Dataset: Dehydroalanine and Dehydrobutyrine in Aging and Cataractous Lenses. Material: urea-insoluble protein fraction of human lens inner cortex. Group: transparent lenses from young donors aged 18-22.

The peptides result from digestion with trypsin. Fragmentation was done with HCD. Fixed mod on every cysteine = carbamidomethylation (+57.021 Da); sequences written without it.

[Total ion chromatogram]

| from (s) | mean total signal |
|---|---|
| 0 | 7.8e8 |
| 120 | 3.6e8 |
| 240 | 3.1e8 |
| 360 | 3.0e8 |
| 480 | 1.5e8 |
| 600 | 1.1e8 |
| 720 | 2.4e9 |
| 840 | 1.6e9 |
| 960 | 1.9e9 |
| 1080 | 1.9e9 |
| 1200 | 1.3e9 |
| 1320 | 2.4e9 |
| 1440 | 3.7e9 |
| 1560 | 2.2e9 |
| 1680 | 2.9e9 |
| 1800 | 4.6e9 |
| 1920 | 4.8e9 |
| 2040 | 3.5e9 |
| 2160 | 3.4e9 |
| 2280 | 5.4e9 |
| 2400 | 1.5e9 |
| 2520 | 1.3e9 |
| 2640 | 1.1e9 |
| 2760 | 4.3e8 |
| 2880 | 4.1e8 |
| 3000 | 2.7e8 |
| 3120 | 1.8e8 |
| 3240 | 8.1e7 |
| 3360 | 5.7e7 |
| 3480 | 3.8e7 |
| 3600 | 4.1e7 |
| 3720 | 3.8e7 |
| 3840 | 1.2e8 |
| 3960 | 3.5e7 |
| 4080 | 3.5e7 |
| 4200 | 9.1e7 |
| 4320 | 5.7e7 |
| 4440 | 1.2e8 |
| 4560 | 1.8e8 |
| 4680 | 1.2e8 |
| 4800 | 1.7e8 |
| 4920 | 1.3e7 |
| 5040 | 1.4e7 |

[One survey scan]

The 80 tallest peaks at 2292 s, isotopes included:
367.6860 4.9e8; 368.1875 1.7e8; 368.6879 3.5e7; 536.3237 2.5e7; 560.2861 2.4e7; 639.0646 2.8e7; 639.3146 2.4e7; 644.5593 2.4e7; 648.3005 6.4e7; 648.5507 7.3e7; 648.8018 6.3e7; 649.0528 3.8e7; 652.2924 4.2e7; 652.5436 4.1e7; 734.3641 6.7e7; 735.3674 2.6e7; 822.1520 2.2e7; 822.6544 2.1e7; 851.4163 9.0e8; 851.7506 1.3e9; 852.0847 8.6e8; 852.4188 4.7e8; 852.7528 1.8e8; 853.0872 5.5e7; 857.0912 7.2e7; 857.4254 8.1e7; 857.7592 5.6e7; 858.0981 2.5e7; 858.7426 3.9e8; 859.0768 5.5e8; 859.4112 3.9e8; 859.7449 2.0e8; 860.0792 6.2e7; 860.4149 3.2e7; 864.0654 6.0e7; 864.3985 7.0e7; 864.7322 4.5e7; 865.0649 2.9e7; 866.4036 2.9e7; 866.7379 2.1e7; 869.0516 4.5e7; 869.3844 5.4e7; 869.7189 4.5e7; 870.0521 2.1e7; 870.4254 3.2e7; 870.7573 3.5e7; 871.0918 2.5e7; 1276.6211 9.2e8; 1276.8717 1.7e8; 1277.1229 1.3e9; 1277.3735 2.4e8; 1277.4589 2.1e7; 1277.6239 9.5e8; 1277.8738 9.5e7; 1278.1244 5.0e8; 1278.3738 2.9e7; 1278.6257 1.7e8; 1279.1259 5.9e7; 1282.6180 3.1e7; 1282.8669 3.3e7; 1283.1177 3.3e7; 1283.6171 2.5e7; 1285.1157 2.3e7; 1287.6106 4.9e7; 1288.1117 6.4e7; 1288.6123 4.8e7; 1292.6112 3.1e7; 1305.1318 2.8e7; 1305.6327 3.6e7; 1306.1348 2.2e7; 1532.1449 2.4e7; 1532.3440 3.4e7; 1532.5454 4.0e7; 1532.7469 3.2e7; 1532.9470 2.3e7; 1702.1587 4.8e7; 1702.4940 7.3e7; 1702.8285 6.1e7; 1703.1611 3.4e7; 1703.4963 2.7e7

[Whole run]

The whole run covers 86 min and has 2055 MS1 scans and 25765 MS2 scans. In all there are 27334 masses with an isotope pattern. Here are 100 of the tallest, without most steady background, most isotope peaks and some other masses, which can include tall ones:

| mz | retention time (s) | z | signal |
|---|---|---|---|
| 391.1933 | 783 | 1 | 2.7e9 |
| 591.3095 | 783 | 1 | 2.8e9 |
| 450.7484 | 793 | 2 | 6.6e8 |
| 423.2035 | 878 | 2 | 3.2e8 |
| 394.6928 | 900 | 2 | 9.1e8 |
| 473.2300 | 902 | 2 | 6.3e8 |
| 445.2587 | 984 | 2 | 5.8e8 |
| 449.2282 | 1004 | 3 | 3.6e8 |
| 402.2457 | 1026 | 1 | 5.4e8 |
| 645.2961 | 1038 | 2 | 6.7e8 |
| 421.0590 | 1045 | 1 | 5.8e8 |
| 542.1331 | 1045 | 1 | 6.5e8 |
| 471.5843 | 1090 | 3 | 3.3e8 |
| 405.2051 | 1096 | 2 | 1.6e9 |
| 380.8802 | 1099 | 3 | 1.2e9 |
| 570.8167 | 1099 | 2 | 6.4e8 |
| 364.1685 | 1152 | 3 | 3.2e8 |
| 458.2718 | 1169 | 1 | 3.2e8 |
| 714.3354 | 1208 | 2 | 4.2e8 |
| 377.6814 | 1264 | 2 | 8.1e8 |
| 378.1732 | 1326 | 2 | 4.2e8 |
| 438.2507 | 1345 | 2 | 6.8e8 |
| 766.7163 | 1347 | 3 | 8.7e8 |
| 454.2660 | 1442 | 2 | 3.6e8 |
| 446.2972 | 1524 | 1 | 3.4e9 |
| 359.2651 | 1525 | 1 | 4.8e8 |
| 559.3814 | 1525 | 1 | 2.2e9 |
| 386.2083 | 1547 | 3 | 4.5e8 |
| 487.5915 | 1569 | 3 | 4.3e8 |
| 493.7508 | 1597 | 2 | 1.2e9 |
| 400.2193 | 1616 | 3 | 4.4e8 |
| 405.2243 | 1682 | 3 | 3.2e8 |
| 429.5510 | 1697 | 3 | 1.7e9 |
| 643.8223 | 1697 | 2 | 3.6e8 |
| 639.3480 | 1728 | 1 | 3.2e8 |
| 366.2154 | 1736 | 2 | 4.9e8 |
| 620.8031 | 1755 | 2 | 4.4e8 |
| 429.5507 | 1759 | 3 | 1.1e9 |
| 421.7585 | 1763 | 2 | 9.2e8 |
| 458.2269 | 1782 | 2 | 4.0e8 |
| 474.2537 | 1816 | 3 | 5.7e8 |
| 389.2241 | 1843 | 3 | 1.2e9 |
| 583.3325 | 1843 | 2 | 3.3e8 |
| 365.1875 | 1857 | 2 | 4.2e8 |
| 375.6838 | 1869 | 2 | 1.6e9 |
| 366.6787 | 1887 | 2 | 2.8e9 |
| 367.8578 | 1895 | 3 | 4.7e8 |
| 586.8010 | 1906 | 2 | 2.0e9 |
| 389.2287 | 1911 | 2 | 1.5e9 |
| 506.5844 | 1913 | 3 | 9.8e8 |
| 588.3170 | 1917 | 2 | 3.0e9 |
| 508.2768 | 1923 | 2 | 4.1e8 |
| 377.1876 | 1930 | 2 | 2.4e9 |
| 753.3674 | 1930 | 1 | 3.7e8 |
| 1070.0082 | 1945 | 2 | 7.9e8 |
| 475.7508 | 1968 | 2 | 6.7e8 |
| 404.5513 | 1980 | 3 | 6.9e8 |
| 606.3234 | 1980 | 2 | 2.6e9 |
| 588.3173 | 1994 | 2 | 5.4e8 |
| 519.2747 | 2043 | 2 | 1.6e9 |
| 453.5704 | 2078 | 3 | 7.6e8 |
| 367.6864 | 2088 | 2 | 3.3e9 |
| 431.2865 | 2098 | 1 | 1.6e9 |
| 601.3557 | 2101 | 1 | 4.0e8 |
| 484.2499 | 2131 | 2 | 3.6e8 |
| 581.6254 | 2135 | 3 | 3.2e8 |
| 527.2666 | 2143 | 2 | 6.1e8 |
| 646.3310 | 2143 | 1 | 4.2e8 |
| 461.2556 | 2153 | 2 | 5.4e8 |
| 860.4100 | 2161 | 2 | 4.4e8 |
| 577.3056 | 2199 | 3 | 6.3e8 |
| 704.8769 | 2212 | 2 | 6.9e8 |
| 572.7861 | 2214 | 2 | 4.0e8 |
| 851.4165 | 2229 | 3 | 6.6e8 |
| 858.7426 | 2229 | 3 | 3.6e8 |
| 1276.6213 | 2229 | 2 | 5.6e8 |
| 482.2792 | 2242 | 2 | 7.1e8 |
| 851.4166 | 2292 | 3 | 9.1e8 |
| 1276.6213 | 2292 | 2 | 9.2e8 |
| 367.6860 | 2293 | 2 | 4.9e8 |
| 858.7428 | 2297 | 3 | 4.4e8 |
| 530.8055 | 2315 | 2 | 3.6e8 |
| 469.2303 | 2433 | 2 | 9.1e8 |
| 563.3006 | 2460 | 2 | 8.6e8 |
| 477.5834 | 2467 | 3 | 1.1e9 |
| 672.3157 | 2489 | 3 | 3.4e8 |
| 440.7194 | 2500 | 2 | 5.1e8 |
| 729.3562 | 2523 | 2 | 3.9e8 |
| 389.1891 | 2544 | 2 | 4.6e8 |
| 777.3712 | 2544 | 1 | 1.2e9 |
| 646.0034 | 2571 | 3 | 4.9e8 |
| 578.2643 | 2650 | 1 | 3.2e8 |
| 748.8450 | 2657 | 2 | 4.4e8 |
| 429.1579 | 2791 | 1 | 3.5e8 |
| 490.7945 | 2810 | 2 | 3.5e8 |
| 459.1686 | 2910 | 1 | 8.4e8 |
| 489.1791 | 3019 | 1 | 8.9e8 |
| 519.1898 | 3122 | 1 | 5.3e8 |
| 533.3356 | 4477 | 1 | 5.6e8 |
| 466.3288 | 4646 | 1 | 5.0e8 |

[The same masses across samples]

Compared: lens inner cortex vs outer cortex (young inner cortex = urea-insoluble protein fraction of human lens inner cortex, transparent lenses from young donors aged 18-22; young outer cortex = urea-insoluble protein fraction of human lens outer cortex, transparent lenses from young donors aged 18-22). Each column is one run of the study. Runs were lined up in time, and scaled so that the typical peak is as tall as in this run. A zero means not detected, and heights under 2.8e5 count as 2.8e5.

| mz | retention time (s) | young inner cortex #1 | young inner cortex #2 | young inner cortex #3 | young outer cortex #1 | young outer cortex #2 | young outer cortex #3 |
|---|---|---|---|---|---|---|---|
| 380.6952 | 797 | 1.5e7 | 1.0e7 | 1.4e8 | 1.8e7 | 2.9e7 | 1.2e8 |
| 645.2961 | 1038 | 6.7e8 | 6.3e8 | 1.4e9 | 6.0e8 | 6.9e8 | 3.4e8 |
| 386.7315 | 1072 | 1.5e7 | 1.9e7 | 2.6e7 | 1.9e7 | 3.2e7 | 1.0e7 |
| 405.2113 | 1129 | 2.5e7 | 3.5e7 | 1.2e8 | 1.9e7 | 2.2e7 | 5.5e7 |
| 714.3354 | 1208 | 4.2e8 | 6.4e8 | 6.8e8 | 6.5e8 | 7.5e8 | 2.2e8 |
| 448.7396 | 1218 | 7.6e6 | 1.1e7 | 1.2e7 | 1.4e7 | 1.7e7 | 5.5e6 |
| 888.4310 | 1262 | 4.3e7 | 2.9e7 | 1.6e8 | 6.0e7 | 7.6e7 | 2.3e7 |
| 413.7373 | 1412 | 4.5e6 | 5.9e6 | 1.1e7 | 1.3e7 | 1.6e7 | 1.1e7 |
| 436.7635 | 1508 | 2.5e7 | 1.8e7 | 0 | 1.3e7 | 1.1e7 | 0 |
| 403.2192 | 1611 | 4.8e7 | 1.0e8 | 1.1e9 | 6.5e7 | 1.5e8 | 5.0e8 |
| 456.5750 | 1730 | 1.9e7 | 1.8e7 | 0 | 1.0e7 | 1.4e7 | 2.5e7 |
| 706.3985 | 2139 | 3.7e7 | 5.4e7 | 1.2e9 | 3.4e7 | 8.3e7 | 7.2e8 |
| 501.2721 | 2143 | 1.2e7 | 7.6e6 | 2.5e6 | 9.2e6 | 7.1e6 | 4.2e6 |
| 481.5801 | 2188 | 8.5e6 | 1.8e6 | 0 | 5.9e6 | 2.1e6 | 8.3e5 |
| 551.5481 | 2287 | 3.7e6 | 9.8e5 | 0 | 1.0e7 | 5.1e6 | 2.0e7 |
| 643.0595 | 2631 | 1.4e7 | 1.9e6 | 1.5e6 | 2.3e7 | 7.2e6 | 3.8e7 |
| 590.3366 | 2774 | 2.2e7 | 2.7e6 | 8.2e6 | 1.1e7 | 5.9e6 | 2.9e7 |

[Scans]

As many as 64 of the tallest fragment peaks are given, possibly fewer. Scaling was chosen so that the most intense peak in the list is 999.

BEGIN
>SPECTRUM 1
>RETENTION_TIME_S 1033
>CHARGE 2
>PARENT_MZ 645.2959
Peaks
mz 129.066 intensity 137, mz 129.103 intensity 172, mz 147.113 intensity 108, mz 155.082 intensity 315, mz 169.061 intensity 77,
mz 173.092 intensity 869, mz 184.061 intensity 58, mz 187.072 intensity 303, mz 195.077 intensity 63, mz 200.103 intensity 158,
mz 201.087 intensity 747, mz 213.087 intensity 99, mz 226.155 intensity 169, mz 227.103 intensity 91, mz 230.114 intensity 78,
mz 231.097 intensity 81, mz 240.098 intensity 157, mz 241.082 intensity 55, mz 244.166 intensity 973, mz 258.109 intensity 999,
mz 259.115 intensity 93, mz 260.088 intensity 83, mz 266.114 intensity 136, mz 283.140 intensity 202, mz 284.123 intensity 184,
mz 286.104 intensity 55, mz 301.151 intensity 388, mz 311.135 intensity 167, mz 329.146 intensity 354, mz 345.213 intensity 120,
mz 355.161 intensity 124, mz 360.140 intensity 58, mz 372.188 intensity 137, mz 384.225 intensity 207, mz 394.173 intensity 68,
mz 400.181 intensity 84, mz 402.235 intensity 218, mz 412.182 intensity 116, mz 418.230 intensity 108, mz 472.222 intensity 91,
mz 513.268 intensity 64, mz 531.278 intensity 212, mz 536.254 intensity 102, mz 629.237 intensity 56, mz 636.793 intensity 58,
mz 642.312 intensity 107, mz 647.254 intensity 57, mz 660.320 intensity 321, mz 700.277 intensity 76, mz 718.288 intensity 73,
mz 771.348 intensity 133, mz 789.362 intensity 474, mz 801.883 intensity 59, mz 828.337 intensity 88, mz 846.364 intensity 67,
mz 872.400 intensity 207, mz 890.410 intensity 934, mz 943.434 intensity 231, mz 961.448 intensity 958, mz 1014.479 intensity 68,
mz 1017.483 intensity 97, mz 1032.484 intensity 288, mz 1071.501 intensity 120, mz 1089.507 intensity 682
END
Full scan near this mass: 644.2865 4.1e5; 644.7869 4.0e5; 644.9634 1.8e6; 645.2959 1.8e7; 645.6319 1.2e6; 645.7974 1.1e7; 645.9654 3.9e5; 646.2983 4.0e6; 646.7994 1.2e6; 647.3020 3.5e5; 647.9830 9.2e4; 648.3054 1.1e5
Fragment assignments: y1 at 147.113, y2 at 244.166, y3 at 345.213, y4 at 402.235, y5 at 531.278, y6 at 660.320, y7 at 789.362, y8 at 890.410, y9 at 961.448, y10 at 1032.484, y11 at 1089.507, b2 at 201.087, b3 at 258.109, b4 at 329.146, b5 at 400.181, y1-18 at 129.103, y2-18 at 226.155, y4-18 at 384.225, y5-18 at 513.268, y6-18 at 642.312, y7-18 at 771.348, y8-18 at 872.400, y9-18 at 943.434, y9-18^2 at 472.222, y10-18 at 1014.479, y11-18 at 1071.501, y11-18^2 at 536.254, b3-18 at 240.098, b4-18 at 311.135, a2 at 173.092, a3 at 230.114, a4 at 301.151, a5 at 372.188, int. GA at 129.066, int. EG-18 at 169.061, int. EG at 187.072, int. GAA at 200.103, int. TE-18 at 213.087, int. TE at 231.097, int. TEE at 360.140
Possible sequences:
- AEGAATEEEGTPK (prob. 0.99)

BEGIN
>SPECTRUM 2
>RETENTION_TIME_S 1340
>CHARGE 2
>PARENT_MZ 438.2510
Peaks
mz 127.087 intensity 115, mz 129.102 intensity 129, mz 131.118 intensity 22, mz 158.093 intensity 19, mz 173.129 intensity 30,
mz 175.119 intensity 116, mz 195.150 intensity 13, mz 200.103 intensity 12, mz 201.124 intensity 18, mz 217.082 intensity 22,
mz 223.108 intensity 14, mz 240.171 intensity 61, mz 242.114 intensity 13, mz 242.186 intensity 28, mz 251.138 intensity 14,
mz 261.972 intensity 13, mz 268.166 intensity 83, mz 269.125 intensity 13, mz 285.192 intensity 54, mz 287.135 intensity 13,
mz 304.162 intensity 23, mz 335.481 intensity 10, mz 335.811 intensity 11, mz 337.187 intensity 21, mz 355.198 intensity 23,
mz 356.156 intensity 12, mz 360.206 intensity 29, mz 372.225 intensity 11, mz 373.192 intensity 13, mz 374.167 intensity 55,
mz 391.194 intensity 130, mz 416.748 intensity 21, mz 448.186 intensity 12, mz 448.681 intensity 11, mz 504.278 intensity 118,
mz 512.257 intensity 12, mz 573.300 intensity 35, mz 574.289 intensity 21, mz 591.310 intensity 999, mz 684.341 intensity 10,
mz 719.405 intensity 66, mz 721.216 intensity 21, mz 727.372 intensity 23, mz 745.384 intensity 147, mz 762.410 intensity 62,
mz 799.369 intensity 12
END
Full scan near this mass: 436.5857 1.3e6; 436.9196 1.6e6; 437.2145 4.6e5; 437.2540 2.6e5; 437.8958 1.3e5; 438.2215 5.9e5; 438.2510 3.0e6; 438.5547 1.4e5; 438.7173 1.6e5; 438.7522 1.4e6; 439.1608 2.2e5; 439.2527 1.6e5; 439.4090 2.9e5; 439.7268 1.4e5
Fragment assignments: y1 at 175.119, y5 at 591.310, y6 at 719.405, y6^2 at 360.206, b3 at 285.192, b5^2 at 251.138, y1-17 at 158.093, y5-18 at 573.300, y5-17 at 574.289, b3-17 at 268.166, a2 at 129.102, int. LS-28 at 173.129, int. LS at 201.124, int. TD at 217.082
Possible sequences:
- GVKTDLSR (prob. 0.90)

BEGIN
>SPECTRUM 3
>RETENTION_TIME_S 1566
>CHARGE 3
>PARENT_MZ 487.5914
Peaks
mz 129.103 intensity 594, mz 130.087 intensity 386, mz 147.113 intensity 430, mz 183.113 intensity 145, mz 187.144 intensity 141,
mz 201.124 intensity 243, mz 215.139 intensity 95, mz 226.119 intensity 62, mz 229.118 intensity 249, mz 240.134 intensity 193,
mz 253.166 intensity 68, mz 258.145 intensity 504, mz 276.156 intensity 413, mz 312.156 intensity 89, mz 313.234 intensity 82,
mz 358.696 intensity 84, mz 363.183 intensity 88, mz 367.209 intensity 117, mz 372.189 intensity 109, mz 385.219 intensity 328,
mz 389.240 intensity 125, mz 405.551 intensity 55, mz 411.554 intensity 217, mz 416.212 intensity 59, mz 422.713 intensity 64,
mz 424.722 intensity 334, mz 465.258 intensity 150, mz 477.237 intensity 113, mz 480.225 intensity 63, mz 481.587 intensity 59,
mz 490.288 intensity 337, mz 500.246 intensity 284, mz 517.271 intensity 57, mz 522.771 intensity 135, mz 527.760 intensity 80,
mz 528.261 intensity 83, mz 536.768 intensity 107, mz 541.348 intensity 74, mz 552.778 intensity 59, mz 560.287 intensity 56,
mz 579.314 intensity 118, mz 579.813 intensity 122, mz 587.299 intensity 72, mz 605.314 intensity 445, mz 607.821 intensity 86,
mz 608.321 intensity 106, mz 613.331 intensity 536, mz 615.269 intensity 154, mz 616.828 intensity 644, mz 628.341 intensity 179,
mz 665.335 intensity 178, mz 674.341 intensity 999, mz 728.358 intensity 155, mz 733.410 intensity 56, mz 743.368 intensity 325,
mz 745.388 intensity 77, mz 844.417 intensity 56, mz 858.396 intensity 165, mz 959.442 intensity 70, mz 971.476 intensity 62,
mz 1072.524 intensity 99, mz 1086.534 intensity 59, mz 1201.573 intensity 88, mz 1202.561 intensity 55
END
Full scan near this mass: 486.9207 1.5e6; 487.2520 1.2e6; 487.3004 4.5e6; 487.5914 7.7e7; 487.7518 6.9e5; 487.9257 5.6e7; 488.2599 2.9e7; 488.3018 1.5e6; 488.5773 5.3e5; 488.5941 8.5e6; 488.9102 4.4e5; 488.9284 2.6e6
Fragment assignments: y1 at 147.113, y2 at 276.156, y3 at 389.240, y4 at 490.288, y5 at 605.314, y6 at 733.410, y6^2 at 367.209, y7^2 at 424.722, y9^2 at 560.287, y10^2 at 616.828, y10^3 at 411.554, y11^2 at 674.341, b2 at 229.118, b5 at 613.331, b6 at 728.358, b8 at 971.476, b9 at 1072.524, b9^2 at 536.768, y1-18 at 129.103, y1-17 at 130.087, y2-18 at 258.145, y5-18 at 587.299, y6-17^2 at 358.696, y7-17^2 at 416.212, y10-18^2 at 607.821, y11-18^2 at 665.335, b8-18^2 at 477.237, b9-18^2 at 527.760, a2 at 201.124, p-18^3 at 481.587, int. TI-28 at 187.144, int. TI at 215.139, int. DLR at 385.219, int. DLRD at 500.246, b9-18^2+i at 528.261, y10-18^2+i at 608.321
Possible sequences:
- LDLRDDKDTIEK (prob. 0.99)

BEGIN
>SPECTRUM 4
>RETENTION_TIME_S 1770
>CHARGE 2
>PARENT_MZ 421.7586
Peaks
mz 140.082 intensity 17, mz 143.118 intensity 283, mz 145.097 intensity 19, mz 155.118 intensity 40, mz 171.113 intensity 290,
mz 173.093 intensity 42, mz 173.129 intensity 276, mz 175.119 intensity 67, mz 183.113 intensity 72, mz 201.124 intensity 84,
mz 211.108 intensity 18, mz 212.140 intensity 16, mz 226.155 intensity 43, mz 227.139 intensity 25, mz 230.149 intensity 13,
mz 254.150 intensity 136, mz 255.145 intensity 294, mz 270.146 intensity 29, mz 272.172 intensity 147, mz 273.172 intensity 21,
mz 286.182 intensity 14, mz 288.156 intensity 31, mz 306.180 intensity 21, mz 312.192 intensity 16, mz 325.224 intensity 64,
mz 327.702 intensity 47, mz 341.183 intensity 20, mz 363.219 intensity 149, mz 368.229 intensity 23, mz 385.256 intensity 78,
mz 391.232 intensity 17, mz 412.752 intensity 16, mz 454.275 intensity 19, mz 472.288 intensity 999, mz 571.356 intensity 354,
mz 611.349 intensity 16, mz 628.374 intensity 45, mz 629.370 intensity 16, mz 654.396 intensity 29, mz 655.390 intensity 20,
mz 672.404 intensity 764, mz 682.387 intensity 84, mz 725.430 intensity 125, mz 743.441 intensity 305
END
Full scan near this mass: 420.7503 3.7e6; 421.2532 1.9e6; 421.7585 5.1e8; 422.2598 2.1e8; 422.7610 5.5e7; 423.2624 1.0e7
Fragment assignments: y1 at 175.119, y2 at 272.172, y3 at 385.256, y4 at 472.288, y5^2 at 286.182, y6 at 672.404, y7 at 743.441, b2 at 171.113, y2-17 at 255.145, y3-17 at 368.229, y4-18 at 454.275, y6-18 at 654.396, y6-18^2 at 327.702, y7-18 at 725.430, y7-18^2 at 363.219, b3-18 at 254.150, a2 at 143.118, p-18^2 at 412.752, int. AT-28 at 145.097, int. AT at 173.093, int. TV-28 at 173.129, int. TV-18 at 183.113, int. TV at 201.124, int. TVS-18 at 270.146, int. TVS at 288.156
Possible sequences:
- VATVSLPR (prob. 0.99)

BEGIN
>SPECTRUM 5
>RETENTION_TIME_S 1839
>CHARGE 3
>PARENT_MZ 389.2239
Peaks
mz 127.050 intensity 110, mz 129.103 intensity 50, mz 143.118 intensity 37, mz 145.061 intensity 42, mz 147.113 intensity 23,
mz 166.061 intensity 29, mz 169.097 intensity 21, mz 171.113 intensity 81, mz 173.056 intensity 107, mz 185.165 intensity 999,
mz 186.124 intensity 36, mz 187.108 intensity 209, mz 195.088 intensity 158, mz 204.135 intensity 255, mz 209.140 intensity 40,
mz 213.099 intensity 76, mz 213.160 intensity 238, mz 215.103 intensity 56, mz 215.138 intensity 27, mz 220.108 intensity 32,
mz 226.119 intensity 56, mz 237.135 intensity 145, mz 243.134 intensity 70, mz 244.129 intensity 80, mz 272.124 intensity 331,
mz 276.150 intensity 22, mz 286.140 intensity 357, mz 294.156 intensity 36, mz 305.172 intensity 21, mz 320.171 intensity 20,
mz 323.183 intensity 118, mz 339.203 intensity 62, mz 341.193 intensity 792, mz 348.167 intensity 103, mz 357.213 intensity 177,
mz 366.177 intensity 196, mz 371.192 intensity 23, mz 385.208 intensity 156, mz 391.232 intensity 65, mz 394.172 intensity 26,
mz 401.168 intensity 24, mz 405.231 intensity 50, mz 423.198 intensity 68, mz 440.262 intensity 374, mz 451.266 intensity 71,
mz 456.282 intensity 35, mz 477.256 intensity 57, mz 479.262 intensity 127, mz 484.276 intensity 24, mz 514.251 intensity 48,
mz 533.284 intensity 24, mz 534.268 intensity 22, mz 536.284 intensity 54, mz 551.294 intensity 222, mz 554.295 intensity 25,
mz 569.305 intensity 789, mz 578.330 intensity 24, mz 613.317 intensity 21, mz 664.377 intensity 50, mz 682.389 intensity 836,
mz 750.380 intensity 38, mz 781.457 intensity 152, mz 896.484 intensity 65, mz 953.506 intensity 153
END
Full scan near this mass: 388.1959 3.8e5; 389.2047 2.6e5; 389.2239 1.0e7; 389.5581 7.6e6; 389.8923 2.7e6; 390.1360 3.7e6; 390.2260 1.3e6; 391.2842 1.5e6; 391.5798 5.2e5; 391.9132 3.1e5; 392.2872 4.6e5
Fragment assignments: y1 at 147.113, y2 at 204.135, y3 at 341.193, y4 at 440.262, y5 at 569.305, y6 at 682.389, y7 at 781.457, y7^2 at 391.232, y8 at 896.484, y9 at 953.506, y9^2 at 477.256, b2 at 213.160, b4 at 385.208, b5 at 484.276, y1-18 at 129.103, y2-18 at 186.124, y2-17 at 187.108, y3-18 at 323.183, y5-18 at 551.294, y5-18^2 at 276.150, y6-18 at 664.377, a2 at 185.165, a4 at 357.213, a5 at 456.282, int. LG-28 at 143.118, int. GD-28 at 145.061, int. LG at 171.113, int. GD at 173.056, int. HG at 195.088, int. VH-28 at 209.140, int. DV at 215.103, int. IE-28 at 215.138, int. VH at 237.135, int. IE at 243.134, int. GDV at 272.124, int. LGD at 286.140, int. VHG at 294.156, int. EVH-18 at 348.167, int. EVH at 366.177, int. EVHG at 423.198, int. IEVH at 479.262
Possible sequences:
- VLGDVIEVHGK (prob. 0.99)

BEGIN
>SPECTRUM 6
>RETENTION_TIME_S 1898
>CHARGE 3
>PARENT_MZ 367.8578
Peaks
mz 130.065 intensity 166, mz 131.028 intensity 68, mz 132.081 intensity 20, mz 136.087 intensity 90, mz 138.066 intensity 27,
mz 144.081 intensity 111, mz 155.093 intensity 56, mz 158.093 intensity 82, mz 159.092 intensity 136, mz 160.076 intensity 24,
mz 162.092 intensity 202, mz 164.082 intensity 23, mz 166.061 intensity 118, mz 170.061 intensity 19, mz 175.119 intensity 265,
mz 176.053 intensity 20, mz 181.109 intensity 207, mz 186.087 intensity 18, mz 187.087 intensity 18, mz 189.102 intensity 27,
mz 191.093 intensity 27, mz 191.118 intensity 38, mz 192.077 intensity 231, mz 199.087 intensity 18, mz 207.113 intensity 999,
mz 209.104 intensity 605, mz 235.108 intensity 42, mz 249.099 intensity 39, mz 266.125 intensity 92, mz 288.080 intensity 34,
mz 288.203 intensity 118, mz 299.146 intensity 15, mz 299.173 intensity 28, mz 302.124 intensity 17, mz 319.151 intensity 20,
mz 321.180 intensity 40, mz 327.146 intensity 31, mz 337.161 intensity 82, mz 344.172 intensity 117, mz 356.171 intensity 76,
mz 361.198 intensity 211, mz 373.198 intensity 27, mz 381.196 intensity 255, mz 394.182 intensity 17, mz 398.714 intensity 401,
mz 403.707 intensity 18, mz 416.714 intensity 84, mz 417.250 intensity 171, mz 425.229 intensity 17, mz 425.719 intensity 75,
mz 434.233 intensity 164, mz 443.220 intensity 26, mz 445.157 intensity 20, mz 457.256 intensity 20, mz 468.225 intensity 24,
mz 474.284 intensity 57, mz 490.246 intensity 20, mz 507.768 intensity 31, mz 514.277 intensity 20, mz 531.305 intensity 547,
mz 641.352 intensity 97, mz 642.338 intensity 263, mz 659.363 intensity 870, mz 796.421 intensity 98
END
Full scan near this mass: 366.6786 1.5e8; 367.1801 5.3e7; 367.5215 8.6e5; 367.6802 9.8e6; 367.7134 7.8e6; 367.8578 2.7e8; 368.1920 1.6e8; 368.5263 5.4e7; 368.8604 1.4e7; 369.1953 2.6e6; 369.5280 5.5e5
Fragment assignments: y1 at 175.119, y2 at 361.198, y3 at 474.284, y4 at 531.305, y5 at 659.363, y6 at 796.421, y6^2 at 398.714, y7^2 at 434.233, y8^2 at 507.768, b2 at 235.108, y1-17 at 158.093, y2-17 at 344.172, y3-17 at 457.256, y4-17 at 514.277, y5-17 at 642.338, y7-17^2 at 425.719, a2 at 207.113, int. AH-28 at 181.109, int. QG at 186.087, int. AH at 209.104, int. HQ at 266.125, int. QGL at 299.173, int. AHQ at 337.161, int. FAH at 356.171, int. AHQG at 394.182, imm. W at 159.092
Possible sequences:
- SFAHQGLWR (prob. 0.99)

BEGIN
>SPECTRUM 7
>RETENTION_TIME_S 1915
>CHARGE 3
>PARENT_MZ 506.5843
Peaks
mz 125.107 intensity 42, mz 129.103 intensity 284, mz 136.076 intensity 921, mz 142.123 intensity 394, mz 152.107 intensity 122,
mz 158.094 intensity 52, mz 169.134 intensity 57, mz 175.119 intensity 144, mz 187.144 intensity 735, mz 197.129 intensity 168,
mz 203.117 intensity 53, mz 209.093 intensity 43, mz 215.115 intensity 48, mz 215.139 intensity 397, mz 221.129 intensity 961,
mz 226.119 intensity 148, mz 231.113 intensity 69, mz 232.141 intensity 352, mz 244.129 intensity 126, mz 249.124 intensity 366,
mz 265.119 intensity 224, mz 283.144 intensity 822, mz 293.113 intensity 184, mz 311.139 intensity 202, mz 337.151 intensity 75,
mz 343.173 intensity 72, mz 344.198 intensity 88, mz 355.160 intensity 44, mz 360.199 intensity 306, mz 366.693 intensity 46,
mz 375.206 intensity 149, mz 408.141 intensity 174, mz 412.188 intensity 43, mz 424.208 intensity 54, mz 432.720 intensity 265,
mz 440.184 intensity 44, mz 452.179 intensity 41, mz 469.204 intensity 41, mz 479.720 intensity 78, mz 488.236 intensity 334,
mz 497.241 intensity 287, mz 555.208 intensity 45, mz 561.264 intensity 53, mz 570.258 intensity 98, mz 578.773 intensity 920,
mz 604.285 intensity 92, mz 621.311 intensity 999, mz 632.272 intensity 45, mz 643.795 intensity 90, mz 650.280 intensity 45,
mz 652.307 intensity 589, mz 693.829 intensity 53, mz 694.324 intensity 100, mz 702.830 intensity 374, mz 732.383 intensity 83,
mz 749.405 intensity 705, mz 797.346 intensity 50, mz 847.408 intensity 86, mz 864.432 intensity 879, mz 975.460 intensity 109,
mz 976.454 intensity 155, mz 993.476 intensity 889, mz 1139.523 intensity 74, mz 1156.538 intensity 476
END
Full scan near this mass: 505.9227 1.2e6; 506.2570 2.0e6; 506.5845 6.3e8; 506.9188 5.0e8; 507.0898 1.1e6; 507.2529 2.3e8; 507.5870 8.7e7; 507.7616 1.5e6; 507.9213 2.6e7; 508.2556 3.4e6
Fragment assignments: y1 at 175.119, y2 at 232.141, y3 at 360.199, y5 at 621.311, y6 at 749.405, y6^2 at 375.206, y7 at 864.432, y7^2 at 432.720, y8 at 993.476, y8^2 at 497.241, y9 at 1156.538, y9^2 at 578.773, y10^2 at 652.307, y11^2 at 702.830, b2 at 215.139, y1-17 at 158.094, y2-17 at 215.115, y3-17 at 343.173, y5-17 at 604.285, y6-17 at 732.383, y6-17^2 at 366.693, y7-17 at 847.408, y7-17^2 at 424.208, y8-18 at 975.460, y8-17 at 976.454, y8-18^2 at 488.236, y9-17^2 at 570.258, y11-18^2 at 693.829, y11-17^2 at 694.324, b2-18 at 197.129, b3-18 at 344.198, a2 at 187.144, int. TF-28 at 221.129, int. TF-18 at 231.113, int. DK at 244.129, int. TF at 249.124, int. YE-28 at 265.119, int. FY-28 at 283.144, int. YE at 293.113, int. FY at 311.139, int. YED at 408.141, int. TFY at 412.188, int. FYE at 440.184, int. FYED at 555.208, imm. Y at 136.076
Possible sequences:
- ITFYEDKNFQGR (prob. 0.99)

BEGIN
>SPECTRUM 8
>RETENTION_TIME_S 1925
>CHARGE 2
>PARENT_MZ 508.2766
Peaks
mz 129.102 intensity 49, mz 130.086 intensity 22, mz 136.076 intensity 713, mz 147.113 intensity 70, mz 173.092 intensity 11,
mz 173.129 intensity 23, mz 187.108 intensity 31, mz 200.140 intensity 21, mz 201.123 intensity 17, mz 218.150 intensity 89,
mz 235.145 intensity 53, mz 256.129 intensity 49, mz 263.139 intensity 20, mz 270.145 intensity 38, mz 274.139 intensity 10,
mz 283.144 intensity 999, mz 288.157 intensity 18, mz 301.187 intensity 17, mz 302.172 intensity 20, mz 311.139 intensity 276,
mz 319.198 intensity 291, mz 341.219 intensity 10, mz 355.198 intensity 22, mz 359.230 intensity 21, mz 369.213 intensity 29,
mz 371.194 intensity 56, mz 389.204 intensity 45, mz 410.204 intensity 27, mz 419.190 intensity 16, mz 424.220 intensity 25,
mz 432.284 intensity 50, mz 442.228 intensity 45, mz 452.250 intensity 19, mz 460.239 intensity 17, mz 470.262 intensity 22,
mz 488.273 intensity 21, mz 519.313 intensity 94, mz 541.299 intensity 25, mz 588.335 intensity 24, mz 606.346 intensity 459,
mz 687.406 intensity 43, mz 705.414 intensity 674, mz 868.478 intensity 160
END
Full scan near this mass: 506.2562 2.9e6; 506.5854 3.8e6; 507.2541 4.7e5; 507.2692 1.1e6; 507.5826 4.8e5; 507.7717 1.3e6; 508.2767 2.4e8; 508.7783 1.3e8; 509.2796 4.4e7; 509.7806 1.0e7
Fragment assignments: y1 at 147.113, y2 at 218.150, y3 at 319.198, y4 at 432.284, y5 at 519.313, y6 at 606.346, y7 at 705.414, y8 at 868.478, b2 at 311.139, b3 at 410.204, y1-18 at 129.102, y1-17 at 130.086, y2-18 at 200.140, y2-17 at 201.123, y3-18 at 301.187, y3-17 at 302.172, y6-18 at 588.335, y7-18 at 687.406, a2 at 283.144, int. TA at 173.092, int. VS at 187.108, int. YV-28 at 235.145, int. VSS-18 at 256.129, int. YV at 263.139, int. SSI-18 at 270.145, int. VSS at 274.139, int. SSI at 288.157, int. SSIT at 389.204, imm. Y at 136.076
Possible sequences:
- FYVSSITAK (prob. 0.99)

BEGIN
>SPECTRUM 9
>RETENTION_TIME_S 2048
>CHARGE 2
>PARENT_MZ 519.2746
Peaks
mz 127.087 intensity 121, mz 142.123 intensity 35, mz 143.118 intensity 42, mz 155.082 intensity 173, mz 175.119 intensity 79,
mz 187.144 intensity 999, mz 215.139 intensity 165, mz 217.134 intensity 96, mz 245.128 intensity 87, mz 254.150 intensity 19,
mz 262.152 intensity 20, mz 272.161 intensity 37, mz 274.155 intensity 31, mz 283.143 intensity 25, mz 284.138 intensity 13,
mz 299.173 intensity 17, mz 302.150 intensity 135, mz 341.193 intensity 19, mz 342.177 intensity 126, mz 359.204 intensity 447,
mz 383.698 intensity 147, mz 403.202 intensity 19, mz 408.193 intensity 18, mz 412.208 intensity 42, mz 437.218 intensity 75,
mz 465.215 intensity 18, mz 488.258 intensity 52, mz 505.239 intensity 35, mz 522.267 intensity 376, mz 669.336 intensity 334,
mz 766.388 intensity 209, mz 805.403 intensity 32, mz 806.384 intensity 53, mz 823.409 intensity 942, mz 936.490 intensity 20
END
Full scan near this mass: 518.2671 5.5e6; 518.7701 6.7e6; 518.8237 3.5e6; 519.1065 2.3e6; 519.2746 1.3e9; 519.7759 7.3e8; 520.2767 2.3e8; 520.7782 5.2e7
Fragment assignments: y1 at 175.119, y2 at 262.152, y3 at 359.204, y4 at 522.267, y5 at 669.336, y6 at 766.388, y6^2 at 383.698, y7 at 823.409, y7^2 at 412.208, y8 at 936.490, b2 at 215.139, b3 at 272.161, y3-18 at 341.193, y3-17 at 342.177, y4-17 at 505.239, y7-18 at 805.403, y7-17 at 806.384, y7-18^2 at 403.202, b3-18 at 254.150, a2 at 187.144, int. GP-28 at 127.087, int. GP at 155.082, int. PF-28 at 217.134, int. PF at 245.128, int. GPF at 302.150, int. PFY at 408.193, int. GPFY at 465.215
Possible sequences:
- TLGPFYPSR (prob. 0.99)

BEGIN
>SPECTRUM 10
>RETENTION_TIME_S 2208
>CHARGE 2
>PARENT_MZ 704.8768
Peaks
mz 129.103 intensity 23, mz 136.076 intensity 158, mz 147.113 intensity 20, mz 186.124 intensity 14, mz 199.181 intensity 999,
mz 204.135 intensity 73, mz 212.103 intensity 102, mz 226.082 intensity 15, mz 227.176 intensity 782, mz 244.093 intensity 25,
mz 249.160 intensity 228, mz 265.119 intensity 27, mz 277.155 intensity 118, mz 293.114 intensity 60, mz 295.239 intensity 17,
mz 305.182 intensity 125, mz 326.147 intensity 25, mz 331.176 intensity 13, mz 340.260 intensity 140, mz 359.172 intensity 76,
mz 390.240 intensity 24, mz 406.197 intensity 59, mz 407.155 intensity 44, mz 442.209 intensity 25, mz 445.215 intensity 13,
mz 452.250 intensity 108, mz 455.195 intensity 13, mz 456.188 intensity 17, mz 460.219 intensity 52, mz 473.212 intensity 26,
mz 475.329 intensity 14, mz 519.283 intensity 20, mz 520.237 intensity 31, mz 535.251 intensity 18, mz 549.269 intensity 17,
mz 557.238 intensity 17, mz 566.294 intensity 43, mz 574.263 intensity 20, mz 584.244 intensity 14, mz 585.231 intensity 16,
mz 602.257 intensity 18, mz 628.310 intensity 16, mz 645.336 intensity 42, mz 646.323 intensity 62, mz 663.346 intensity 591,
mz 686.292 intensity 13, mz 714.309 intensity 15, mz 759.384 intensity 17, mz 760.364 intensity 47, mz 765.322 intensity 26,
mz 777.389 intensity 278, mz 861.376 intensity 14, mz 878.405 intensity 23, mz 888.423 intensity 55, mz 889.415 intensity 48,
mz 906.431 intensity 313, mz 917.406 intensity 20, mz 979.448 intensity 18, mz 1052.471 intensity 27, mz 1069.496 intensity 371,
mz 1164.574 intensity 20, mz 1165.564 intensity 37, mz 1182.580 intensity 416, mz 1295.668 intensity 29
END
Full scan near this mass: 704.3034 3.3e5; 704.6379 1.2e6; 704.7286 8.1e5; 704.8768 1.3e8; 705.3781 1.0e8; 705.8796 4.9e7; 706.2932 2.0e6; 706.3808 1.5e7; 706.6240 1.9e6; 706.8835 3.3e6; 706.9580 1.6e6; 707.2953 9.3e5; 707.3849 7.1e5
Fragment assignments: y1 at 147.113, y2 at 204.135, y3 at 305.182, y4 at 452.250, y5 at 566.294, y6 at 663.346, y7 at 777.389, y8 at 906.431, y9 at 1069.496, y9^2 at 535.251, y10 at 1182.580, y11 at 1295.668, b2 at 227.176, b3 at 340.260, y1-18 at 129.103, y2-18 at 186.124, y5-17 at 549.269, y6-18 at 645.336, y6-17 at 646.323, y7-18 at 759.384, y7-17 at 760.364, y8-18 at 888.423, y9-17 at 1052.471, y10-18 at 1164.574, a2 at 199.181, int. NP at 212.103, int. EN-18 at 226.082, int. EN at 244.093, int. LY-28 at 249.160, int. YE-28 at 265.119, int. LY at 277.155, int. YE at 293.114, int. NPN at 326.147, int. PNF at 359.172, int. ILY at 390.240, int. LYE at 406.197, int. YEN at 407.155, int. PNFT at 460.219, int. NPNF at 473.212, int. ILYE at 519.283, int. LYEN at 520.237, imm. Y at 136.076
Possible sequences:
- IILYENPNFTGK (prob. 0.99)

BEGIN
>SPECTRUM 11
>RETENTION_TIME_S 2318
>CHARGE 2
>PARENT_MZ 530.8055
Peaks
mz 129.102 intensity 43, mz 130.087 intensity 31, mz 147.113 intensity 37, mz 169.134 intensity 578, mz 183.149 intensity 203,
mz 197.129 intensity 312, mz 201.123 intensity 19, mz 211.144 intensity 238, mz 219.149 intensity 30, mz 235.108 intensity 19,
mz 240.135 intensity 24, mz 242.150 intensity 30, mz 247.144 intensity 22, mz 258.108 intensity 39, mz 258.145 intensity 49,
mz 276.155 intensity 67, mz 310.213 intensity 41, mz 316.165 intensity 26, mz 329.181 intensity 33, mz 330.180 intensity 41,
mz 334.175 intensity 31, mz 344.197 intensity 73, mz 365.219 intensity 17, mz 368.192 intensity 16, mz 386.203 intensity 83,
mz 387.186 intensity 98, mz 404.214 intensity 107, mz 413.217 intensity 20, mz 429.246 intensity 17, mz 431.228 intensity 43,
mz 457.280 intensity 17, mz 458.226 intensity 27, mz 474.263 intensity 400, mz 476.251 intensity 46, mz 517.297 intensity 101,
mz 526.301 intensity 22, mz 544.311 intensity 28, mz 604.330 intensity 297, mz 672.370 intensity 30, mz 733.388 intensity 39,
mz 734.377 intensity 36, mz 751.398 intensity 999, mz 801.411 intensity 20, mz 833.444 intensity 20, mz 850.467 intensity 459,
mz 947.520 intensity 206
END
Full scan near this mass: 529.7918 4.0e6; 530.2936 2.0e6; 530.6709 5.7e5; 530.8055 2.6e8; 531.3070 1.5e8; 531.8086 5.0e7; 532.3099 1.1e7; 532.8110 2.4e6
Fragment assignments: y1 at 147.113, y2 at 276.155, y3 at 404.214, y4 at 517.297, y5 at 604.330, y6 at 751.398, y7 at 850.467, y8 at 947.520, y8^2 at 474.263, b2 at 211.144, b3 at 310.213, b4 at 457.280, b5 at 544.311, y1-18 at 129.102, y1-17 at 130.087, y2-18 at 258.145, y3-18 at 386.203, y3-17 at 387.186, y6-18 at 733.388, y6-17 at 734.377, y7-17 at 833.444, b5-18 at 526.301, a2 at 183.149, int. PV-28 at 169.134, int. PV at 197.129, int. SL at 201.123, int. VF-28 at 219.149, int. FS at 235.108, int. LQ at 242.150, int. VF at 247.144, int. QE at 258.108, int. VFS-18 at 316.165, int. SLQ at 329.181, int. VFS at 334.175, int. PVF at 344.197, int. PVFS at 431.228, int. SLQE at 458.226, int. FSLQ at 476.251, int. PVFSLQ at 672.370
Possible sequences:
- LPVFSLQEK (prob. 0.99)

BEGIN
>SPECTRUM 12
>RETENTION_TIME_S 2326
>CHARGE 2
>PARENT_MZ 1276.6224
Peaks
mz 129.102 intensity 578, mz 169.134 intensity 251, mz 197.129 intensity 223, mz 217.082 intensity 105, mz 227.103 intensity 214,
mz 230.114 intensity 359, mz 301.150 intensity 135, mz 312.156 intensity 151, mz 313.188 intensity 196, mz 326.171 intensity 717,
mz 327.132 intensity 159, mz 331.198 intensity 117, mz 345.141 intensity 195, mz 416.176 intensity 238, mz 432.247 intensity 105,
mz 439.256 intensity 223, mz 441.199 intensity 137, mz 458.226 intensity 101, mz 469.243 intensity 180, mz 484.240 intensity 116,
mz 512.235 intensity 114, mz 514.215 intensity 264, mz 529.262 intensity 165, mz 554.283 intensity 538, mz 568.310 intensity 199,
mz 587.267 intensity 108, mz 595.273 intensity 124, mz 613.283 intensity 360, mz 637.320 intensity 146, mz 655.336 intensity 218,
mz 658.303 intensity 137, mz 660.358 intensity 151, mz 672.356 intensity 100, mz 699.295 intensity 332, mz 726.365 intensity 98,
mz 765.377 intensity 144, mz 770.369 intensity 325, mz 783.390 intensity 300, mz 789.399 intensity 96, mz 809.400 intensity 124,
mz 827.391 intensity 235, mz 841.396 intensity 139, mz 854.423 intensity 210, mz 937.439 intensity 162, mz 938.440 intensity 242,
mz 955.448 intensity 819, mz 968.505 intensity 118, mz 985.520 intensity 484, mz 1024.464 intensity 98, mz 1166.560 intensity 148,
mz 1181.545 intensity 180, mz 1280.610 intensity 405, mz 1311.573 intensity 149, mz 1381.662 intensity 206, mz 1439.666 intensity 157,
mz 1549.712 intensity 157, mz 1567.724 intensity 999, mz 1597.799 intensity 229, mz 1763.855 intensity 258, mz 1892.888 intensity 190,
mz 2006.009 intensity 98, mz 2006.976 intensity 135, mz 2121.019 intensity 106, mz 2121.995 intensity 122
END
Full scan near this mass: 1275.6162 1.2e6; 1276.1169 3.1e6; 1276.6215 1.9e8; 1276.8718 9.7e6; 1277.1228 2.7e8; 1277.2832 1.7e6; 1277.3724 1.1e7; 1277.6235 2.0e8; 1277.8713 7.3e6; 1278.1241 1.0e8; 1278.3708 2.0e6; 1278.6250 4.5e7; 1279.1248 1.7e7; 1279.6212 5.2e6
Fragment assignments: y3 at 331.198, y4 at 432.247, y6 at 660.358, y7 at 789.399, y9 at 985.520, y15 at 1597.799, b5 at 469.243, b6 at 568.310, b7 at 655.336, b8 at 770.369, b9 at 827.391, b10 at 955.448, b12 at 1181.545, b13 at 1280.610, b14 at 1381.662, b16 at 1567.724, b18 at 1763.855, b19 at 1892.888, b21 at 2121.019, y3-18 at 313.188, y5-18 at 529.262, b10-18 at 937.439, b16-18 at 1549.712, b23-18^2 at 1166.560, int. PV-28 at 169.134, int. PV at 197.129, int. N(deam)T at 217.082, int. PE at 227.103, int. TQ at 230.114, int. TQA at 301.150, int. PDV at 312.156, int. PEV at 326.171, int. N(deam)TQ-18 at 327.132, int. N(deam)TQ at 345.141, int. N(deam)TQA at 416.176, int. PVEL at 439.256, int. LN(deam)TQ at 458.226, int. PEVTG at 484.240, int. PDVSN(deam) at 514.215, int. PVELN(deam) at 554.283, int. PEVTGE at 613.283
Possible sequences:
- GAKPDVSN(deam)GQPEVTGEPVELN(deam)TQAL (prob. 0.99)

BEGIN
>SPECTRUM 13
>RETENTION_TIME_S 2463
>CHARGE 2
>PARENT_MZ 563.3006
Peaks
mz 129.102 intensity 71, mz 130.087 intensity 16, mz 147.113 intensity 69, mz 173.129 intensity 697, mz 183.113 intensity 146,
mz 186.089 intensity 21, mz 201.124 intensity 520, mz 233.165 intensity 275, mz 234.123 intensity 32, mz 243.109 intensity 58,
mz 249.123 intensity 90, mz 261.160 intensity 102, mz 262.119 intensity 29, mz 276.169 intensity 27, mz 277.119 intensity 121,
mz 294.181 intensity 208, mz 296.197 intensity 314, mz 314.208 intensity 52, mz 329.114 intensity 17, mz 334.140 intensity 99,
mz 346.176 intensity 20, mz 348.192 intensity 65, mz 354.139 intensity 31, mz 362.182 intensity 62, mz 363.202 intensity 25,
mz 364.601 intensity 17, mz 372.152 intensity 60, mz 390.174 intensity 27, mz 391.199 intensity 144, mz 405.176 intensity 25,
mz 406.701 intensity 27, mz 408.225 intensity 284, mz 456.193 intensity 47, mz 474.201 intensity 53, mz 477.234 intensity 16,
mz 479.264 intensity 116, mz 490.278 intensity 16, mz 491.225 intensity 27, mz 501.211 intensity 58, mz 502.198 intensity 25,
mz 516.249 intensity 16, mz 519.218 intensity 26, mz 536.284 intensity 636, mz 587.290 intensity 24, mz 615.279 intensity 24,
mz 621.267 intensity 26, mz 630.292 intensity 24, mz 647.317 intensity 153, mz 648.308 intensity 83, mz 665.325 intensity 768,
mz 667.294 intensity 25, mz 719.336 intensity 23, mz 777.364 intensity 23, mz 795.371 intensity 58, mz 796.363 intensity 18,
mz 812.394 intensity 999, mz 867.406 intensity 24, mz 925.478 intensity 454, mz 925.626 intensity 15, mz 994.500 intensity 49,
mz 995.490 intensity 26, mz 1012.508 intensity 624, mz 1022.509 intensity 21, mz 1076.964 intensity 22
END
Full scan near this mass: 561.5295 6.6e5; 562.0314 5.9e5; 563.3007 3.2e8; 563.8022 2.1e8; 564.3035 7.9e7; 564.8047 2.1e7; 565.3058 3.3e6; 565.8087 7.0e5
Fragment assignments: y1 at 147.113, y2 at 294.181, y3 at 408.225, y4 at 479.264, y5 at 536.284, y6 at 665.325, y7 at 812.394, y7^2 at 406.701, y8 at 925.478, y9 at 1012.508, b2 at 201.124, b3 at 314.208, y1-18 at 129.102, y1-17 at 130.087, y2-18 at 276.169, y3-17 at 391.199, y6-18 at 647.317, y7-17 at 795.371, y9-18 at 994.500, y9-17 at 995.490, b2-18 at 183.113, b3-18 at 296.197, a2 at 173.129, int. AN at 186.089, int. LF-28 at 233.165, int. NF-28 at 234.123, int. GAN at 243.109, int. FE-28 at 249.123, int. LF at 261.160, int. NF at 262.119, int. FE at 277.119, int. FEG at 334.140, int. SLF at 348.192, int. EGAN at 372.152, int. FEGA at 405.176, int. SLFE at 477.234
Possible sequences:
- ISLFEGANFK (prob. 0.99)

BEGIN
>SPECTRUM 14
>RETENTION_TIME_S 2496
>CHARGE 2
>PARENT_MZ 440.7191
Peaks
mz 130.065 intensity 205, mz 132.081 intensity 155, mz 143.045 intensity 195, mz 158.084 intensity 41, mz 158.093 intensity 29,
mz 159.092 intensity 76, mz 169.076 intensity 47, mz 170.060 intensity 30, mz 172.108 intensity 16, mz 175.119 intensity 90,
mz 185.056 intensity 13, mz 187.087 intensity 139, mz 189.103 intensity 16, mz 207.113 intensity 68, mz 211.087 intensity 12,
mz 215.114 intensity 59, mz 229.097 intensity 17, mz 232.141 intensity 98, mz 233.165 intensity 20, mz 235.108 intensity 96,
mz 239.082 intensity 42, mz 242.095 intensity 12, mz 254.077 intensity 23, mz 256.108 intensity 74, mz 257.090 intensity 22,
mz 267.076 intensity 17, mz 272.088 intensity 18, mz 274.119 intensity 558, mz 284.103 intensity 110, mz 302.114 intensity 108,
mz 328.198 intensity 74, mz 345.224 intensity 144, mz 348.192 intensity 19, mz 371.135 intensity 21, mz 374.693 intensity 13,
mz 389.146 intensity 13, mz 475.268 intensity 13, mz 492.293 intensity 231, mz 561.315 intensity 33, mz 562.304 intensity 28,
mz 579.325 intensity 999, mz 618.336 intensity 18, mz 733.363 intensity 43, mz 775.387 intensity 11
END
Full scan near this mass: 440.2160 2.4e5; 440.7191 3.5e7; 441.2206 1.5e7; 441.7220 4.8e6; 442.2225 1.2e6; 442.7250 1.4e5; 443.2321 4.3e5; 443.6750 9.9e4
Fragment assignments: y1 at 175.119, y2 at 232.141, y3 at 345.224, y4 at 492.293, y5 at 579.325, b2 at 302.114, b3 at 389.146, y1-17 at 158.093, y2-17 at 215.114, y3-17 at 328.198, y4-17 at 475.268, y5-18 at 561.315, y5-17 at 562.304, y6-17^2 at 374.693, b2-18 at 284.103, b3-18 at 371.135, a2 at 274.119, int. SF-28 at 207.113, int. SF at 235.108, int. SFL at 348.192, imm. W at 159.092
Possible sequences:
- DWSFLGR (prob. 0.99)

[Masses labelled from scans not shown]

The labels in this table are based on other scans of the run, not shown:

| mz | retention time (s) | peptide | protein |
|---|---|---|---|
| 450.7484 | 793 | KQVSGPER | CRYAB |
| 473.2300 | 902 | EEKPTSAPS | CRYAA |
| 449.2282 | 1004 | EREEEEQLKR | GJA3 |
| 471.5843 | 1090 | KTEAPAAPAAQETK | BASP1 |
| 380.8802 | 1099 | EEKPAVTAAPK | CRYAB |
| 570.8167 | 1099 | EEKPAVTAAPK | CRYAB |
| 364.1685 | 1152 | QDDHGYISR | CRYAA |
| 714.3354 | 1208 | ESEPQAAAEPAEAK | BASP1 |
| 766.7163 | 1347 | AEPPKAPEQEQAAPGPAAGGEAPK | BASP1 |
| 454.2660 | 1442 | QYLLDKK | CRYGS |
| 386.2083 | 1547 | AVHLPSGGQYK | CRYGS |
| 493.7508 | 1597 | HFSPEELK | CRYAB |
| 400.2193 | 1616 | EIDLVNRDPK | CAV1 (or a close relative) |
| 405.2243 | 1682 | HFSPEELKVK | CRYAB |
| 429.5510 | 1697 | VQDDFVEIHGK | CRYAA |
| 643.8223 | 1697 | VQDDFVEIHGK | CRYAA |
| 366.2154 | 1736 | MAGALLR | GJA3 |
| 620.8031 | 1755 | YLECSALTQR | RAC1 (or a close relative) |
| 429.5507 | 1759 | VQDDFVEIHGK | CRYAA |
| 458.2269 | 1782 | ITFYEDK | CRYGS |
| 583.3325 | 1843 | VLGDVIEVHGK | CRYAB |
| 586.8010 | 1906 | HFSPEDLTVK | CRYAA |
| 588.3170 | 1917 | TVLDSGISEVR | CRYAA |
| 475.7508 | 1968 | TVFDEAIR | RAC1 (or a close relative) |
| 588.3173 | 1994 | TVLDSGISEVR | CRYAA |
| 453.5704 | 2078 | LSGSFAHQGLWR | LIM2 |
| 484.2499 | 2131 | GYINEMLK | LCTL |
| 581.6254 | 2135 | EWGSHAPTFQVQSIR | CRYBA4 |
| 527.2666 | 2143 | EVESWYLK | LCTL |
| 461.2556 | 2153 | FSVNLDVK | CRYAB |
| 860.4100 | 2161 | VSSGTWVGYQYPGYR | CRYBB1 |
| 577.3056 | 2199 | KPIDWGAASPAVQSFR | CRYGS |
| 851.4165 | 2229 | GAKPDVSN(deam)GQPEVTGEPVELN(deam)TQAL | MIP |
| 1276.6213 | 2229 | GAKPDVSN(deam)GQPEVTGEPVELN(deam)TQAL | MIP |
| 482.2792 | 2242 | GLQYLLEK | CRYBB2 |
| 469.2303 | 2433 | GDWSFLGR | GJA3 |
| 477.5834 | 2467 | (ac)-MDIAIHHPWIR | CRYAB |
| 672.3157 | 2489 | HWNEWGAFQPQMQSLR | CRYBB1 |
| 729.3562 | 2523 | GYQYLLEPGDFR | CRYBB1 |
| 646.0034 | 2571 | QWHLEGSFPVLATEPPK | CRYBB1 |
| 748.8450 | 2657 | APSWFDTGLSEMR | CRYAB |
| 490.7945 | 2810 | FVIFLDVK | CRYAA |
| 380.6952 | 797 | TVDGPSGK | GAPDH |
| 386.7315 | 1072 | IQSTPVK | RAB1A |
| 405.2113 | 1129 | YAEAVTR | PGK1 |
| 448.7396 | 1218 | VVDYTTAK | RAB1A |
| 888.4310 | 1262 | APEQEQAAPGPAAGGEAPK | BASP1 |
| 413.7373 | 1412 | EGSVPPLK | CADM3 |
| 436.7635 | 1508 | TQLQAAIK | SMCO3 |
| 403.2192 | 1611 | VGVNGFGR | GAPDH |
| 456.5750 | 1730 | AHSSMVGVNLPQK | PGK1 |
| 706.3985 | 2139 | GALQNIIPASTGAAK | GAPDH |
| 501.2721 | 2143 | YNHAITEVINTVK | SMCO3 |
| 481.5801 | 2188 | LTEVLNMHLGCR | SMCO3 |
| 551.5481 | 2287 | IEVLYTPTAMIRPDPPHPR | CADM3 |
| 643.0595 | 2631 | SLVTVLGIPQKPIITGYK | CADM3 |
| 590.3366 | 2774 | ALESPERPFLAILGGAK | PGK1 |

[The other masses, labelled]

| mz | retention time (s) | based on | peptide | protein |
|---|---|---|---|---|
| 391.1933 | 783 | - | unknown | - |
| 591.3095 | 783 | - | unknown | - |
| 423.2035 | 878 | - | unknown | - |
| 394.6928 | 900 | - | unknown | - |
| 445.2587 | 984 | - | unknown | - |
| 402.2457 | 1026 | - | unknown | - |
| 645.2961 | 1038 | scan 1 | AEGAATEEEGTPK | BASP1 |
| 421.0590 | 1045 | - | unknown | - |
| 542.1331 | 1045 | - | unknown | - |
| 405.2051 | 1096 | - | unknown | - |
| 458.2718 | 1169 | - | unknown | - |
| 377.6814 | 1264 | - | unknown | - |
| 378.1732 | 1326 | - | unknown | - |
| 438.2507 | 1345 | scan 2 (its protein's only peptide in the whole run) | GVKTDLSR | ZNF415 (rests on one peptide) |
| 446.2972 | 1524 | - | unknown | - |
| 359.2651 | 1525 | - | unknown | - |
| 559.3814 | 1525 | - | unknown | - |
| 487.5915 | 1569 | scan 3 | LDLRDDKDTIEK | RAC1 (or a close relative) |
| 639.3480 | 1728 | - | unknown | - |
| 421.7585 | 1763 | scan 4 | VATVSLPR | Trypsin (P00761) of Sus scrofa, a contaminant |
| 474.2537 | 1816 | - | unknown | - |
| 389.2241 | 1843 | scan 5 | VLGDVIEVHGK | CRYAB |
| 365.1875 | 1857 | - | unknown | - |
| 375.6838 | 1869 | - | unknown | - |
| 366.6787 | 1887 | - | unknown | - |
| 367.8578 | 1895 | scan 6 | SFAHQGLWR | LIM2 |
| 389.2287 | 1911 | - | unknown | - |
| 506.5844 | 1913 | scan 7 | ITFYEDKNFQGR | CRYGS |
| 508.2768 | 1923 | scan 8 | FYVSSITAK | BFSP1 |
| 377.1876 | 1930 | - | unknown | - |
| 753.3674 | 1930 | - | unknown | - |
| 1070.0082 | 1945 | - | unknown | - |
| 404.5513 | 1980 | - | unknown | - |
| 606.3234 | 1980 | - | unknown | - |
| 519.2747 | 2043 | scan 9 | TLGPFYPSR | CRYAA |
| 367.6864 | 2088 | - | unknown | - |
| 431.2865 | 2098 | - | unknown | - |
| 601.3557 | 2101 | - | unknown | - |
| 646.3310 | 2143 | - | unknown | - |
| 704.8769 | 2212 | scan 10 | IILYENPNFTGK | CRYBB2 |
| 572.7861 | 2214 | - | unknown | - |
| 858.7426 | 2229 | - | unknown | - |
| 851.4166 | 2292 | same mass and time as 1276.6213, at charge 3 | GAKPDVSN(deam)GQPEVTGEPVELN(deam)TQAL | MIP |
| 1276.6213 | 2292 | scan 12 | GAKPDVSN(deam)GQPEVTGEPVELN(deam)TQAL | MIP |
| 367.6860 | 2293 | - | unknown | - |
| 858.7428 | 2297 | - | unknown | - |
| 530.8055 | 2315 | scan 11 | LPVFSLQEK | LCTL |
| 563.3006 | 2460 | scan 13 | ISLFEGANFK | CRYBB1 |
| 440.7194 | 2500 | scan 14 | DWSFLGR | GJA3 |
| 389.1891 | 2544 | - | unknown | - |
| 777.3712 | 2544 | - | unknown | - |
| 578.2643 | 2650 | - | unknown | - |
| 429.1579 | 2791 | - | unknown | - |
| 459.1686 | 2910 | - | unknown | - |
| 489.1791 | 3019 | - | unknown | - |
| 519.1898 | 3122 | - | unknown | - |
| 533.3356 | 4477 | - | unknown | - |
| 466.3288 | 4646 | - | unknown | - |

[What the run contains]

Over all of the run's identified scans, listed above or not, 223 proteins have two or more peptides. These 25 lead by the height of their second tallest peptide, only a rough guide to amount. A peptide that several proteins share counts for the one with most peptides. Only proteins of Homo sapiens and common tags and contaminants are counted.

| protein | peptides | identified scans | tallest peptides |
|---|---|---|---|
| Alpha-crystallin A chain (CRYAA, P02489) | 45 | 315 | 3.0e9 2.0e9 1.7e9 |
| Alpha-crystallin B chain (CRYAB, P02511) | 54 | 353 | 1.2e9 1.2e9 1.2e9 |
| Beta-crystallin B1 (CRYBB1, P53674) | 43 | 251 | 8.6e8 7.0e8 4.9e8 |
| Beta-crystallin B2 (CRYBB2, P43320) | 36 | 162 | 7.1e8 6.9e8 2.8e8 |
| Brain acid soluble protein 1 (BASP1, P80723) | 65 | 448 | 8.7e8 6.7e8 4.2e8 |
| Gamma-crystallin S (CRYGS, P22914) | 26 | 124 | 9.8e8 6.3e8 4.5e8 |
| Beta-crystallin A3 (CRYBA1, P05813) | 23 | 97 | 7.4e8 5.2e8 1.5e8 |
| Gap junction alpha-3 protein (GJA3, Q9Y6H8) | 16 | 78 | 9.1e8 5.1e8 4.9e8 |
| Lens fiber membrane intrinsic protein (LIM2, P55344) | 12 | 60 | 7.6e8 4.7e8 1.4e8 |
| Ras-related C3 botulinum toxin substrate 1 (RAC1, P63000) | 12 | 66 | 6.7e8 4.4e8 4.3e8 |
| Lactase-like protein (LCTL, Q6UWM7) | 55 | 218 | 6.1e8 3.6e8 3.6e8 |
| Phakinin (BFSP2, Q13515) | 39 | 107 | 2.8e8 2.7e8 1.6e8 |
| Caveolin-1 (CAV1, Q03135) | 10 | 40 | 4.4e8 2.5e8 8.3e7 |
| Gap junction alpha-8 protein (GJA8, P48165) | 35 | 104 | 2.9e8 2.3e8 1.6e8 |
| Beta-crystallin A4 (CRYBA4, P53673) | 17 | 61 | 3.2e8 2.2e8 6.9e7 |
| Filensin (BFSP1, Q12934) | 56 | 179 | 4.1e8 2.1e8 1.7e8 |
| Gamma-crystallin C (CRYGC, P07315) | 19 | 78 | 4.1e8 2.1e8 1.8e8 |
| Carbonic anhydrase 14 (CA14, Q9ULX7) | 20 | 58 | 2.3e8 2.0e8 1.5e8 |
| Lens fiber major intrinsic protein (MIP, P30301) | 10 | 50 | 9.2e8 1.9e8 1.2e8 |
| Keratin, type II cytoskeletal 1 (KRT1, P04264), a common contaminant | 46 | 115 | 2.0e8 1.5e8 1.3e8 |
| Ras-related protein Rab-6A (RAB6A, P20340) | 17 | 54 | 1.2e8 1.2e8 1.0e8 |
| Transforming protein RhoA (RHOA, P61586) | 14 | 38 | 1.2e8 1.2e8 1.1e8 |
| Aldehyde dehydrogenase 1A1 (ALDH1A1, P00352) | 41 | 88 | 1.2e8 1.1e8 9.2e7 |
| Keratin, type I cytoskeletal 9 (KRT9, P35527), a common contaminant | 30 | 70 | 1.4e8 1.1e8 1.0e8 |
| Aquaporin-5 (AQP5, P55064) | 6 | 31 | 2.1e8 1.1e8 3.1e7 |

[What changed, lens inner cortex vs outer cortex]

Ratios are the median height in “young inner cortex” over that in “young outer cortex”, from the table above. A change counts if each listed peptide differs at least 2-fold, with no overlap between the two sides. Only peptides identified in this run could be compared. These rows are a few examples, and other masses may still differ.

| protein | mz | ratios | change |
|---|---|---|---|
| Phosphoglycerate kinase 1 (PGK1, P00558) | 405.2113, 590.3366, 456.5750 | 1.6, 0.75, 1.3 | not clearly different |
| Single-pass membrane and coiled-coil domain-containing protein 3 (SMCO3, A2RU48) | 436.7635, 501.2721, 481.5801 | 1.6, 1.1, 0.86 | not clearly different |
| Brain acid soluble protein 1 (BASP1, P80723) | 645.2961, 714.3354, 888.4310 | 1.1, 0.98, 0.72 | not clearly different |
| Ras-related protein Rab-1A (RAB1A, P62820) | 386.7315, 448.7396 | 1, 0.79 | not clearly different |
| Glyceraldehyde-3-phosphate dehydrogenase (GAPDH, P04406) | 403.2192, 706.3985, 380.6952 | 0.667, 0.65, 0.52 | not clearly different |
| Cell adhesion molecule 3 (CADM3, Q8N126) | 643.0595, 413.7373, 551.5481 | 0.083, 0.45, 0.098 | not clearly different |